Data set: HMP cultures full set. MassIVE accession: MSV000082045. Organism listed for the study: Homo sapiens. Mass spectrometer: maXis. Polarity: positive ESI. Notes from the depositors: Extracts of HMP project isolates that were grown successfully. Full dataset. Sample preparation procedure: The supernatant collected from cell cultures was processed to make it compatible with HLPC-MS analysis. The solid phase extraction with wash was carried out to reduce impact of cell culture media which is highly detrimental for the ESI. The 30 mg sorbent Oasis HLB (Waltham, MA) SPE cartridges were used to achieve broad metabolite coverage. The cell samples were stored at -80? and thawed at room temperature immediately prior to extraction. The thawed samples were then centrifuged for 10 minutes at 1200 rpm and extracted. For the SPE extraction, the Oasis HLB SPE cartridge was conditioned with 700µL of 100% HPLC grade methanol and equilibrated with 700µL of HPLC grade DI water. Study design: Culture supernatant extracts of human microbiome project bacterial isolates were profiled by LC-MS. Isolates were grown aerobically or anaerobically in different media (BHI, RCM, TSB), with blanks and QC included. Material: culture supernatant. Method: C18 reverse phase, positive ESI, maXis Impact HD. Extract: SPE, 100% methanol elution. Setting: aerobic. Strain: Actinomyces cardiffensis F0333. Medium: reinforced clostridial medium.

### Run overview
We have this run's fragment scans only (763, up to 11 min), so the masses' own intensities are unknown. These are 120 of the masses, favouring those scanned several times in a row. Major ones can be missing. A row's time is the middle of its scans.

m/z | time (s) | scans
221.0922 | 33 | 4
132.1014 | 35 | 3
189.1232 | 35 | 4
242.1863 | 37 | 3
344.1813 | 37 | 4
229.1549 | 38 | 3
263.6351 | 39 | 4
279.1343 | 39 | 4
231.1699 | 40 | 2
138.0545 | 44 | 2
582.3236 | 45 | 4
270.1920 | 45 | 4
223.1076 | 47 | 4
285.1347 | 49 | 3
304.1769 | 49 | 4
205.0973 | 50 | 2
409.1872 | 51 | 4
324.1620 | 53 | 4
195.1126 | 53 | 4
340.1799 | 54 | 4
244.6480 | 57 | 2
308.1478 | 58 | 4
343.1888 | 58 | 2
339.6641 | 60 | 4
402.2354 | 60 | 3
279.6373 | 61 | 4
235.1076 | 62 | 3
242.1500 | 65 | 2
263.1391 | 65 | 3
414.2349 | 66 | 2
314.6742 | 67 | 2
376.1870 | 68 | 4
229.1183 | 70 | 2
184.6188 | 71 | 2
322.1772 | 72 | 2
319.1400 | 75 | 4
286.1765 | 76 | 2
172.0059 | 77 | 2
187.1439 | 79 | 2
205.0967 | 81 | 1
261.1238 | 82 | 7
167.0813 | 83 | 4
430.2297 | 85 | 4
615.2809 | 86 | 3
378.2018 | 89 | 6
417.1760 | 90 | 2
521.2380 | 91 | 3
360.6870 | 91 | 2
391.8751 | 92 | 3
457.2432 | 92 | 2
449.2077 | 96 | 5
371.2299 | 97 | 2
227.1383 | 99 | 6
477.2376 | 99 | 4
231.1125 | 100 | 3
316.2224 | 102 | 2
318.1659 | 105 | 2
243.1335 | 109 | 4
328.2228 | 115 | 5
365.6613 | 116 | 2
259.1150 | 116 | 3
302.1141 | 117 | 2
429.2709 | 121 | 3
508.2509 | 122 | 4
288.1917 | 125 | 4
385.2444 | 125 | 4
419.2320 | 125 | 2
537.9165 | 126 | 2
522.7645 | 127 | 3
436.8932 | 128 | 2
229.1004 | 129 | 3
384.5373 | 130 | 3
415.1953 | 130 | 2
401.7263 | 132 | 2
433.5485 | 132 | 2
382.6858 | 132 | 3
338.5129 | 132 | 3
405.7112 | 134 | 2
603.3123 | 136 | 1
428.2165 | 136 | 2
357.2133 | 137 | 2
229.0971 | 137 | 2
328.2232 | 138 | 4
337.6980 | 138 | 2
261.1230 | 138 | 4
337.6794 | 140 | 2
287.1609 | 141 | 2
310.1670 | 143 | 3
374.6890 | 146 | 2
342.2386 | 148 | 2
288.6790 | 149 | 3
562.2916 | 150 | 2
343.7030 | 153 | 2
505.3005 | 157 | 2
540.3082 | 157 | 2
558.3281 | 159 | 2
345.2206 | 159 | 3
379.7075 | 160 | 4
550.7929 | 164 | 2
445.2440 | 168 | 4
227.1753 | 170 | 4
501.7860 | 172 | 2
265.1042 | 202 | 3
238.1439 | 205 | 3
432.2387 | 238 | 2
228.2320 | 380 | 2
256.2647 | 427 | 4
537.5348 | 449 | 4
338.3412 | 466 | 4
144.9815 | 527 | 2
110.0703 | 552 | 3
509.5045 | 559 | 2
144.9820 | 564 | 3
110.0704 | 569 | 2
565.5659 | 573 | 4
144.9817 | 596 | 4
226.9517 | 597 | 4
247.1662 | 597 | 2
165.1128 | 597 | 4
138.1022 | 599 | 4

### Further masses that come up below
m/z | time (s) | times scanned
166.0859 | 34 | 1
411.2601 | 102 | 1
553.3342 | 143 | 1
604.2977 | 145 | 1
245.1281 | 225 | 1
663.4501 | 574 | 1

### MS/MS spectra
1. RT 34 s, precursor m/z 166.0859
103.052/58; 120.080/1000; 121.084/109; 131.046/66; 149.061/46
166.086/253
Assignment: Likely Phenylalanine, NC(Cc1ccccc1)C(=O)O or a close isomer (C9H11NO2, [M+H]+). Likely class: Carboxylic acids and derivatives.
Annotated peaks:
- 103.052: C8H7+ loss of CH5NO2
- 166.086: precursor
Structure candidates for C9H11NO2 [M+H]+, most likely first:
- Phenylalanine, NC(Cc1ccccc1)C(=O)O 0.46
- other 0.54

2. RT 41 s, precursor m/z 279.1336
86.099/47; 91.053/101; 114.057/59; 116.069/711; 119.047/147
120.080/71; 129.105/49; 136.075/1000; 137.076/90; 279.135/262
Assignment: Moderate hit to tyrosyl-proline, NC(Cc1ccc(O)cc1)C(=O)N1CCCC1C(=O)O; C14H18N2O4 as [M+H]+. The formula is firmer than the structure.
Annotated peaks:
- 91.053: C7H7+
- 116.069: C5H10NO2+
- 119.047: C8H7O+
- 136.075: C8H10NO+
- 279.135: precursor

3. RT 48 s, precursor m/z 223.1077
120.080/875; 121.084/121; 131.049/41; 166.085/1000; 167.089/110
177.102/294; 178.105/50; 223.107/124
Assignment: Putatively Glycyl-L-phenylalanine (C11H14N2O3, [M+H]+): C(=O)(O)C(Cc1ccccc1)NC(=O)CN. Class: Organic acids and derivatives > Carboxylic acids and derivatives.
Annotated peaks:
- 131.049: C9H7O+ loss of C2H8N2O2
- 166.085: C9H12NO2+ loss of C2H3NO
- 177.102: C10H13N2O+ loss of CH2O2
- 223.107: precursor

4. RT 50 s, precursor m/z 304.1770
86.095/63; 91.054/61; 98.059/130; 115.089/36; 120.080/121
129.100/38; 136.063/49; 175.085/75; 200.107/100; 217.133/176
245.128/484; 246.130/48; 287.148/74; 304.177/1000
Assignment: Likely N=C(N)NCCCC1NC(=O)C(Cc2ccccc2)NC1=O or a close isomer (C15H21N5O2, [M+H]+).
Annotated peaks:
- 86.095: C5H12N+
- 91.054: C7H7+
- 98.059: C5H8NO+
- 136.063: C7H8N2O+•
- 175.085: C10H11N2O+
- 200.107: C13H14NO+
- 217.133: C13H17N2O+ loss of C2H5N3O
- 245.128: C14H17N2O2+ loss of CH5N3
- 287.148: C15H19N4O2+ loss of NH3
- 304.177: precursor

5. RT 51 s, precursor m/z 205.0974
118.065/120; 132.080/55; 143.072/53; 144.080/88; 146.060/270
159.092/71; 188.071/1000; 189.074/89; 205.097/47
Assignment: Tryptophan, C11H12N2O2, [M+H]+, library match (level 2). SMILES NC(Cc1c[nH]c2ccccc12)C(=O)O Alternative with the same formula: O=C(O)CNCc1c[nH]c2ccccc12. Compound class: Indoles and derivatives.
Annotated peaks:
- 118.065: C8H8N+ loss of C3H5NO2
- 132.080: C9H10N+ loss of C2H3NO2
- 144.080: C10H10N+ loss of CH3NO2
- 146.060: C9H8NO+ loss of C2H5NO
- 159.092: C10H11N2+ loss of CH2O2
- 188.071: C11H10NO2+ loss of NH3
- 205.097: precursor

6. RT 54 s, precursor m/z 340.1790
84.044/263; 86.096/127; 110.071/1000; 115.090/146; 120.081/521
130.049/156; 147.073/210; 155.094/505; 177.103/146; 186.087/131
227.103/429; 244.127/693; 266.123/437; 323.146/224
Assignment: [M+H]+ of C18H21N5O2; a weak lead is Alogliptin, Cn1c(=O)cc(N2CCCC(N)C2)n(Cc2ccccc2C#N)c1=O or something close to it. A better scan would help confirm this.
Annotated peaks:
- 84.044: C4H6NO+
- 86.096: C5H12N+
- 110.071: C5H8N3+
- 227.103: C13H13N3O+•
- 323.146: C18H19N4O2+ loss of NH3
Structure candidates for C18H21N5O2 [M+H]+, most likely first:
- Alogliptin, Cn1c(=O)cc(N2CCCC(N)C2)n(Cc2ccccc2C#N)c1=O 0.33
- other 0.67

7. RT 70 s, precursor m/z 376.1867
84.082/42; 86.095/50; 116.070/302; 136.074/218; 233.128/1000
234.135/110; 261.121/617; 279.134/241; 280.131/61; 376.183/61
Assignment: Likely Pro-Tyr-Pro, O=C(NC(Cc1ccc(O)cc1)C(=O)N1CCCC1C(=O)O)C1CCCN1 or a close isomer (C19H25N3O5, [M+H]+).
Annotated peaks:
- 86.095: C5H12N+
- 116.070: C5H10NO2+
- 136.074: C8H10NO+
- 233.128: C13H17N2O2+
- 234.135: C13H18N2O2+•
- 261.121: C14H17N2O3+
- 279.134: C14H19N2O4+ loss of C5H7NO
- 280.131: C18H18NO2+
- 376.183: precursor

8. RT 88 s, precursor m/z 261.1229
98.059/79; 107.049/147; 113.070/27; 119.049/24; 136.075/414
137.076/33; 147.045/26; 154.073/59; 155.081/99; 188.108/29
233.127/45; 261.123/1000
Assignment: C14H16N2O3, [M+H]+: cyclo(tyrosyl-prolyl) or an isomer (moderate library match). O=C1C(Cc2ccc(O)cc2)N=C(O)C2CCCN12. Class: Organic acids and derivatives > Carboxylic acids and derivatives.
Annotated peaks:
- 98.059: C5H8NO+
- 107.049: C7H7O+
- 113.070: C5H9N2O+
- 119.049: C8H7O+
- 136.075: C8H10NO+
- 154.073: C7H10N2O2+•
- 155.081: C7H11N2O2+
- 233.127: C13H17N2O2+ loss of CO
- 261.123: precursor

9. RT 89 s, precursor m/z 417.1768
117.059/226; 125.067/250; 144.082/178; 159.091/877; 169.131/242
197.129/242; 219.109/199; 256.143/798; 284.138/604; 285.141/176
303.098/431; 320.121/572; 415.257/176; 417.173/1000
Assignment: Likely O=C(O)CC(NC(=O)C(Cc1c[nH]c2ccccc12)NC(=O)C1CCCN1)C(=O)O or a close isomer (C20H24N4O6, [M+H]+).
Annotated peaks:
- 159.091: C10H11N2+
- 197.129: C10H17N2O2+
- 256.143: C15H18N3O+
- 284.138: C16H18N3O2+
- 320.121: C15H18N3O5+ loss of C5H7NO
- 417.173: precursor

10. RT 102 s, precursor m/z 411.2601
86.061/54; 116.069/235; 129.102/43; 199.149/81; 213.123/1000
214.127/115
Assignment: Likely CC(C)C(N)C(=O)NC(C(=O)N1CCCC1C(=O)N1CCCC1C(=O)O)C(C)C or a close isomer (C20H34N4O5, [M+H]+).
Annotated peaks:
- 129.102: C6H13N2O+
- 199.149: C15H19+
- 213.123: C10H17N2O3+

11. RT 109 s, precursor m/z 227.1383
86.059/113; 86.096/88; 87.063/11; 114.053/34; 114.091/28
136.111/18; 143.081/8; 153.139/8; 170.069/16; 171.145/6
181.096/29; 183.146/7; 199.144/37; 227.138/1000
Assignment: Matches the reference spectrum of cyclo(L-Leu-L-4-Hyp). Formula C11H18N2O3, ion [M+H]+, structure CC(C)CC1NC(=O)C2CC(O)CN2C1=O. Stereochemistry is not determined. Compound class: Organic acids and derivatives > Carboxylic acids and derivatives.
Annotated peaks:
- 86.059: C4H8NO+
- 86.096: C5H12N+
- 114.053: C5H8NO2+
- 114.091: C6H12NO+
- 136.111: C9H14N+ loss of C2H5NO3
- 143.081: C6H11N2O2+ loss of C5H8O
- 153.139: C9H17N2+ loss of C2H2O3
- 199.144: C10H19N2O2+ loss of CO
- 227.138: precursor

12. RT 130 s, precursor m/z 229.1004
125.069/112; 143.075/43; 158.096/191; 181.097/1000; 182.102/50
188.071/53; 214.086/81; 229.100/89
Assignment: [M+H]+ of C10H16N2O2S; a weak lead is cyclo(methionylpropyl), CSCCC1NC(=O)C2CCCN2C1=O or something close to it. Likely class: Carboxylic acids and derivatives.
Annotated peaks:
- 125.069: C6H9N2O+
- 181.097: C9H13N2O2+ loss of CH4S
- 229.100: precursor

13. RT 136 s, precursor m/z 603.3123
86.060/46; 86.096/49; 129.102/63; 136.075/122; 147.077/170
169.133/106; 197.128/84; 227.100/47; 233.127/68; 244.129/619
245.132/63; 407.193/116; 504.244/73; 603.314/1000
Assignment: Likely CC(C)C(N)C(=O)N1CCCC1C(=O)NC(Cc1ccc(O)cc1)C(=O)N1CCCC1C(=O)NC(CCC(N)=O)C(=O)O or a close isomer (C29H42N6O8, [M+H]+). Likely class: Polypeptides.
Annotated peaks:
- 86.060: C4H8NO+
- 86.096: C5H12N+
- 129.102: C6H13N2O+
- 136.075: C8H10NO+
- 147.077: C5H11N2O3+
- 169.133: C9H17N2O+
- 197.128: C10H17N2O2+
- 233.127: C13H17N2O2+
- 244.129: C10H18N3O4+
- 504.244: C24H34N5O7+ loss of C5H9NO
- 603.314: precursor

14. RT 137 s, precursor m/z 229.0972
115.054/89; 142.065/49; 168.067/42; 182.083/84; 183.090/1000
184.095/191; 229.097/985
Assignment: Likely CC1=NC(C(=O)O)Cc2c1[nH]c1ccccc21 (C13H12N2O2, [M+H]+).
Annotated peaks:
- 115.054: C9H7+
- 142.065: C10H8N+ loss of C3H5NO2
- 183.090: C12H11N2+ loss of CH2O2
- 229.097: precursor
Structure candidates for C13H12N2O2 [M+H]+, most likely first:
- CC1=NC(C(=O)O)Cc2c1[nH]c1ccccc21 0.72
- other 0.28

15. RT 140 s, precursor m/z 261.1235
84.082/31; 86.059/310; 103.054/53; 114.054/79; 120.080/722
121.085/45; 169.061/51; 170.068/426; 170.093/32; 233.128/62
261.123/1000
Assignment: Formula C14H16N2O3, ion [M+H]+. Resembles cyclo(Phe-4-Hyp) (O=C1NC(Cc2ccccc2)C(=O)N2CC(O)CC12) but not peak for peak; possibly an isomer. Class: Organic acids and derivatives / Carboxylic acids and derivatives.
Annotated peaks:
- 103.054: C8H7+
- 114.054: C5H8NO2+
- 170.068: C7H10N2O3+•
- 233.128: C13H17N2O2+ loss of CO
- 261.123: precursor

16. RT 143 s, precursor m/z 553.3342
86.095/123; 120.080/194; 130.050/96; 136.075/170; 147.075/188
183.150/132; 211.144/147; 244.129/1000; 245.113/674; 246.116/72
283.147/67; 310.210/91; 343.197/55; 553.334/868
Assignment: [M+H]+ of C26H44N6O7; a weak lead is CC(C)CC(N)C(=O)N1CCCC1C(=O)NC(C(=O)N1CCCC1C(=O)NC(CCC(N)=O)C(=O)O)C(C)C or something close to it.
Annotated peaks:
- 86.095: C5H12N+
- 130.050: C5H8NO3+
- 136.075: C8H10NO+
- 147.075: C5H11N2O3+
- 211.144: C11H19N2O2+
- 244.129: C10H18N3O4+
- 310.210: C16H28N3O3+
- 553.334: precursor

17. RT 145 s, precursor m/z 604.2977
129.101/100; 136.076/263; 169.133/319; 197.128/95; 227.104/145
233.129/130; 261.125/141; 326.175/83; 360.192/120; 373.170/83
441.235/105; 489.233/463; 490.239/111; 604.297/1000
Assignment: Likely beta-casochemotide-1, CC(C)C(NC(=O)C1CCCN1C(=O)C(N)Cc1ccc(O)cc1)C(=O)NC(CCC(=O)O)C(=O)N1CCCC1C(=O)O or a close isomer (C29H41N5O9, [M+H]+). Likely class: Polypeptides.
Annotated peaks:
- 129.101: C6H13N2O+
- 136.076: C8H10NO+
- 169.133: C9H17N2O+
- 197.128: C10H17N2O2+
- 261.125: C19H17O+
- 326.175: C20H24NO3+
- 373.170: C15H25N4O7+
- 489.233: C24H33N4O7+
- 604.297: precursor

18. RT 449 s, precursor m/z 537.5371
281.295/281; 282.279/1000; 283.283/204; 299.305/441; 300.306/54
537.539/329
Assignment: [M+H]+ of C34H68N2O2; a weak lead is N-[2-(hexadecanoylamino)ethyl]hexadecanamide, CCCCCCCCCCCCCCCC(=O)NCCNC(=O)CCCCCCCCCCCCCCC or something close to it. Likely class: Fatty Acyls.
Annotated peaks:
- 281.295: C18H37N2+
- 282.279: C18H36NO+
- 299.305: C18H39N2O+
- 537.539: precursor

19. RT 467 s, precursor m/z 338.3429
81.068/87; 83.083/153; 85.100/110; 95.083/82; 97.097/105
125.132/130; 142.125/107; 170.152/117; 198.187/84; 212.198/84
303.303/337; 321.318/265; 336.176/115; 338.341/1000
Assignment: Likely the lipid FA 22:1 amide (C22H43NO, [M+H]+).

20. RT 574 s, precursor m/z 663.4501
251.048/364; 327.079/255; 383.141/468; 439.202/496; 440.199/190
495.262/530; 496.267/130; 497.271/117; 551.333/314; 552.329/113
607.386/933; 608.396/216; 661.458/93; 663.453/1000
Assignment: Likely Tris(2,4-di-tert-butylphenyl)phosphate, CC(C)(C)c1ccc(OP(=O)(Oc2ccc(C(C)(C)C)cc2C(C)(C)C)Oc2ccc(C(C)(C)C)cc2C(C)(C)C)c(C(C)(C)C)c1 (C42H63O4P, [M+H]+). Likely class: Organic phosphoric acids and derivatives.
Annotated peaks:
- 383.141: C22H24O4P+
- 439.202: C26H32O4P+
- 495.262: C30H40O4P+
- 552.329: C34H49O4P+•
- 607.386: C38H56O4P+ loss of C4H8
- 608.396: C38H57O4P+•
- 663.453: precursor
Structure candidates for C42H63O4P [M+H]+, most likely first:
- Tris(2,4-di-tert-butylphenyl)phosphate, CC(C)(C)c1ccc(OP(=O)(Oc2ccc(C(C)(C)C)cc2C(C)(C)C)Oc2ccc(C(C)(C)C)cc2C(C)(C)C)c(C(C)(C)C)c1 0.71
- other 0.29

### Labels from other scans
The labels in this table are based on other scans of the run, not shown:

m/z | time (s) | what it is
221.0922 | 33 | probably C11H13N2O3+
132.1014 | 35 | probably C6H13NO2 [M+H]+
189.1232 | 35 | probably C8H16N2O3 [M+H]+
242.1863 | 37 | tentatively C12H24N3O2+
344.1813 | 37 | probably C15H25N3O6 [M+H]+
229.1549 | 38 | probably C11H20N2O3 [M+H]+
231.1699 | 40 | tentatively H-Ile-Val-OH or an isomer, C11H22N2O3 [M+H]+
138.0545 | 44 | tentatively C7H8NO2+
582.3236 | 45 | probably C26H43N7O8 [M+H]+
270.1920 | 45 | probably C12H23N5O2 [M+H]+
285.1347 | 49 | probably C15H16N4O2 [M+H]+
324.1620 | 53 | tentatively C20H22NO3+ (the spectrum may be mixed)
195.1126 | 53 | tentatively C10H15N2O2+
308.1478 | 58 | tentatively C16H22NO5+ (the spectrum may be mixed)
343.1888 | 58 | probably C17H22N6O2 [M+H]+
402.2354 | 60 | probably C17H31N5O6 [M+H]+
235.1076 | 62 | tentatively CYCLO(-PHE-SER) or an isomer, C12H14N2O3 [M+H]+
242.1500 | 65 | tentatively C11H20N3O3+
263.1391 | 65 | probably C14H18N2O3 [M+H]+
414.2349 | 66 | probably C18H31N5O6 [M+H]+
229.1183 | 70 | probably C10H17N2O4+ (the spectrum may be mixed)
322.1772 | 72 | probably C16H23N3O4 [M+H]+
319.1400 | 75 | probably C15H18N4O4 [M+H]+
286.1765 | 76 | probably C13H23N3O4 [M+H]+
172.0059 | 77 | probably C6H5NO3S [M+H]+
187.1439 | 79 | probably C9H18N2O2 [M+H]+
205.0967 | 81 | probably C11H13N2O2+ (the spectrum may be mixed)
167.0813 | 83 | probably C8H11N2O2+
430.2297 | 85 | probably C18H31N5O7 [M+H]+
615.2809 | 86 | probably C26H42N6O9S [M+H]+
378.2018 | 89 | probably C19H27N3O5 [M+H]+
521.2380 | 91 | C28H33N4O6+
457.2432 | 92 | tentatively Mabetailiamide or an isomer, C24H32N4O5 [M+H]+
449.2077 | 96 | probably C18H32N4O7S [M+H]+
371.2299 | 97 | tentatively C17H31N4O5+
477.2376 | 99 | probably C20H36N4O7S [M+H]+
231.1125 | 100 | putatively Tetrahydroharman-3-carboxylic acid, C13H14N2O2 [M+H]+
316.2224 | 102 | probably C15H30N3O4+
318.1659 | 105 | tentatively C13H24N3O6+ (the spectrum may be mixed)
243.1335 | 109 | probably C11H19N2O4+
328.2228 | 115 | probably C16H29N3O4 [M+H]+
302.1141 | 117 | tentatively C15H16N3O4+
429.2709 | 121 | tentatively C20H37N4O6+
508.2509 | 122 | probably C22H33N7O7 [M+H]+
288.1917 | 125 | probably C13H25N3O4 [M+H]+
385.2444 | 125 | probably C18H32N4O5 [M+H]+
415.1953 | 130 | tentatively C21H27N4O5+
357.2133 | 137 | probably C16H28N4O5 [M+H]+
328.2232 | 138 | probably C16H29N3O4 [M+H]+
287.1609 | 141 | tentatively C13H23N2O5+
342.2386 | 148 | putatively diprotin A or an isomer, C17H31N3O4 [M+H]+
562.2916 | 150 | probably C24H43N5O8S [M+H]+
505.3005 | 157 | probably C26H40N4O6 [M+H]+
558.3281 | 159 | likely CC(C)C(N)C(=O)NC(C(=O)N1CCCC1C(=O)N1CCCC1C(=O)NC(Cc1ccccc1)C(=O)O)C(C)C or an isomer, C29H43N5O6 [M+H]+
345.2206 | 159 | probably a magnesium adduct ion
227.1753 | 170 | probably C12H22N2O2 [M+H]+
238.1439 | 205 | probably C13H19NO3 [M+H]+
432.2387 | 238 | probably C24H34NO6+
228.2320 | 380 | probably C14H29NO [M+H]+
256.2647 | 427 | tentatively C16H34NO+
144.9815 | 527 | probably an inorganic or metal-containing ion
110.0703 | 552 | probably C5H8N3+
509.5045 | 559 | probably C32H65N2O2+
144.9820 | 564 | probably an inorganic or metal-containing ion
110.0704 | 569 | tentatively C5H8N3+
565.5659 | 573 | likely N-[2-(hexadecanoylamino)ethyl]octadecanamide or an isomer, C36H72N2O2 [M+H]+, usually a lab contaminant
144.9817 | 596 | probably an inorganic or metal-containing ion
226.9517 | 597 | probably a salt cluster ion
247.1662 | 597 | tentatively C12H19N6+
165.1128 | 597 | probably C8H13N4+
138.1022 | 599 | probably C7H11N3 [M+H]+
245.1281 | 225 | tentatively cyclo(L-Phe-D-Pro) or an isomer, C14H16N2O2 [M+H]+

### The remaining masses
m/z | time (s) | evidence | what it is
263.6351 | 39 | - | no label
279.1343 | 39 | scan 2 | tentatively tyrosyl-proline or an isomer, C14H18N2O4 [M+H]+
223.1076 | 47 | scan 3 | putatively Glycyl-L-phenylalanine, C11H14N2O3 [M+H]+
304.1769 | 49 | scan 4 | likely N=C(N)NCCCC1NC(=O)C(Cc2ccccc2)NC1=O or an isomer, C15H21N5O2 [M+H]+
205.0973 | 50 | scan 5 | putatively Tryptophan or an isomer, C11H12N2O2 [M+H]+
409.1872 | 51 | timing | probably [2M+H]+ of the molecule that gives 205.0973 (putatively Tryptophan or an isomer)
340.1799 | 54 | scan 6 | tentatively Alogliptin or an isomer, C18H21N5O2 [M+H]+
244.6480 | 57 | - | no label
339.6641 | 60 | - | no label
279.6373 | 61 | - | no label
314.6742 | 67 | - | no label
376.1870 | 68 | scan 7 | likely Pro-Tyr-Pro or an isomer, C19H25N3O5 [M+H]+
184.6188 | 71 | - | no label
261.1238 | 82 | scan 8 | tentatively cyclo(tyrosyl-prolyl) or an isomer, C14H16N2O3 [M+H]+
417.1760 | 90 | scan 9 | likely O=C(O)CC(NC(=O)C(Cc1c[nH]c2ccccc12)NC(=O)C1CCCN1)C(=O)O or an isomer, C20H24N4O6 [M+H]+
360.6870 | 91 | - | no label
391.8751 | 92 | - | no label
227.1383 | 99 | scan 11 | putatively cyclo(L-Leu-L-4-Hyp) or an isomer, C11H18N2O3 [M+H]+
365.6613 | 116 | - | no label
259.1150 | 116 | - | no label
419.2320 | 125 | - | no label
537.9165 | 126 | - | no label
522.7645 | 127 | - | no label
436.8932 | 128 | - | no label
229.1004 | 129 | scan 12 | tentatively cyclo(methionylpropyl) or an isomer, C10H16N2O2S [M+H]+
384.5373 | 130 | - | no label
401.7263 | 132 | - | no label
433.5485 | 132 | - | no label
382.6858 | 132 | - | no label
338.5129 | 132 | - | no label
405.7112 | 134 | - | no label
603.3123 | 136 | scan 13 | likely CC(C)C(N)C(=O)N1CCCC1C(=O)NC(Cc1ccc(O)cc1)C(=O)N1CCCC1C(=O)NC(CCC(N)=O)C(=O)O or an isomer, C29H42N6O8 [M+H]+
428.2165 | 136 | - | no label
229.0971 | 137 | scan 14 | likely CC1=NC(C(=O)O)Cc2c1[nH]c1ccccc21, C13H12N2O2 [M+H]+
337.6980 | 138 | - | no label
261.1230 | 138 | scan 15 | tentatively cyclo(Phe-4-Hyp) or an isomer, C14H16N2O3 [M+H]+
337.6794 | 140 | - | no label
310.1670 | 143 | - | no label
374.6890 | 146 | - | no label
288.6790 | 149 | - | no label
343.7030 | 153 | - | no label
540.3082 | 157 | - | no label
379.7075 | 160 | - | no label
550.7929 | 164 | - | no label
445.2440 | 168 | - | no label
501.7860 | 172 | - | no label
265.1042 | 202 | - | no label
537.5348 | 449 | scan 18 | tentatively N-[2-(hexadecanoylamino)ethyl]hexadecanamide or an isomer, C34H68N2O2 [M+H]+, usually a lab contaminant
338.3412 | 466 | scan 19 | likely FA 22:1 amide, C22H43NO [M+H]+, usually a lab contaminant
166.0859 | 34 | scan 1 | likely Phenylalanine or an isomer, C9H11NO2 [M+H]+
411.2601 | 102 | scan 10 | likely CC(C)C(N)C(=O)NC(C(=O)N1CCCC1C(=O)N1CCCC1C(=O)O)C(C)C or an isomer, C20H34N4O5 [M+H]+
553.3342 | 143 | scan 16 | tentatively CC(C)CC(N)C(=O)N1CCCC1C(=O)NC(C(=O)N1CCCC1C(=O)NC(CCC(N)=O)C(=O)O)C(C)C or an isomer, C26H44N6O7 [M+H]+
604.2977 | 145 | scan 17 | likely beta-casochemotide-1 or an isomer, C29H41N5O9 [M+H]+
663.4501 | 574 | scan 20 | likely Tris(2,4-di-tert-butylphenyl)phosphate, C42H63O4P [M+H]+, usually a lab contaminant

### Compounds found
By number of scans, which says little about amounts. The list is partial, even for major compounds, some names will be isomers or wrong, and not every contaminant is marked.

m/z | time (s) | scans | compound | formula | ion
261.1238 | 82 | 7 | tentatively cyclo(tyrosyl-prolyl) or an isomer | C14H16N2O3 | [M+H]+
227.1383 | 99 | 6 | putatively cyclo(L-Leu-L-4-Hyp) or an isomer | C11H18N2O3 | [M+H]+
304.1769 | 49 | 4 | likely N=C(N)NCCCC1NC(=O)C(Cc2ccccc2)NC1=O or an isomer | C15H21N5O2 | [M+H]+
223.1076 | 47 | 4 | putatively Glycyl-L-phenylalanine | C11H14N2O3 | [M+H]+
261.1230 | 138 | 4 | tentatively cyclo(Phe-4-Hyp) or an isomer | C14H16N2O3 | [M+H]+
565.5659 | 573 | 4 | likely N-[2-(hexadecanoylamino)ethyl]octadecanamide or an isomer, usually a lab contaminant | C36H72N2O2 | [M+H]+
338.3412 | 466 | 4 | likely FA 22:1 amide, usually a lab contaminant | C22H43NO | [M+H]+
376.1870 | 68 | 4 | likely Pro-Tyr-Pro or an isomer | C19H25N3O5 | [M+H]+
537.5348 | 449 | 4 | tentatively N-[2-(hexadecanoylamino)ethyl]hexadecanamide or an isomer, usually a lab contaminant | C34H68N2O2 | [M+H]+
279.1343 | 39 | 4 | tentatively tyrosyl-proline or an isomer | C14H18N2O4 | [M+H]+
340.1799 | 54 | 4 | tentatively Alogliptin or an isomer | C18H21N5O2 | [M+H]+
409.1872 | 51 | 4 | putatively Tryptophan or an isomer | C11H12N2O2 | probably [2M+H]+
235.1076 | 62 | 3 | tentatively CYCLO(-PHE-SER) or an isomer | C12H14N2O3 | [M+H]+
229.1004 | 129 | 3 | tentatively cyclo(methionylpropyl) or an isomer | C10H16N2O2S | [M+H]+
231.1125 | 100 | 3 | putatively Tetrahydroharman-3-carboxylic acid | C13H14N2O2 | [M+H]+
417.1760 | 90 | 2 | likely O=C(O)CC(NC(=O)C(Cc1c[nH]c2ccccc12)NC(=O)C1CCCN1)C(=O)O or an isomer | C20H24N4O6 | [M+H]+
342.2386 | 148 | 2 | putatively diprotin A or an isomer | C17H31N3O4 | [M+H]+
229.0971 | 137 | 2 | likely CC1=NC(C(=O)O)Cc2c1[nH]c1ccccc21 | C13H12N2O2 | [M+H]+
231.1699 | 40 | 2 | tentatively H-Ile-Val-OH or an isomer | C11H22N2O3 | [M+H]+
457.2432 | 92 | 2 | tentatively Mabetailiamide or an isomer | C24H32N4O5 | [M+H]+
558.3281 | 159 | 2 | likely CC(C)C(N)C(=O)NC(C(=O)N1CCCC1C(=O)N1CCCC1C(=O)NC(Cc1ccccc1)C(=O)O)C(C)C or an isomer | C29H43N5O6 | [M+H]+
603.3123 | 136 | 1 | likely CC(C)C(N)C(=O)N1CCCC1C(=O)NC(Cc1ccc(O)cc1)C(=O)N1CCCC1C(=O)NC(CCC(N)=O)C(=O)O or an isomer | C29H42N6O8 | [M+H]+
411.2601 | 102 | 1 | likely CC(C)C(N)C(=O)NC(C(=O)N1CCCC1C(=O)N1CCCC1C(=O)O)C(C)C or an isomer | C20H34N4O5 | [M+H]+
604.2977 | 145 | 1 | likely beta-casochemotide-1 or an isomer | C29H41N5O9 | [M+H]+
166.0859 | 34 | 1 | likely Phenylalanine or an isomer | C9H11NO2 | [M+H]+
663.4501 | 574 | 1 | likely Tris(2,4-di-tert-butylphenyl)phosphate, usually a lab contaminant | C42H63O4P | [M+H]+
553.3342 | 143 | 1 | tentatively CC(C)CC(N)C(=O)N1CCCC1C(=O)NC(C(=O)N1CCCC1C(=O)NC(CCC(N)=O)C(=O)O)C(C)C or an isomer | C26H44N6O7 | [M+H]+
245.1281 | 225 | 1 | tentatively cyclo(L-Phe-D-Pro) or an isomer | C14H16N2O2 | [M+H]+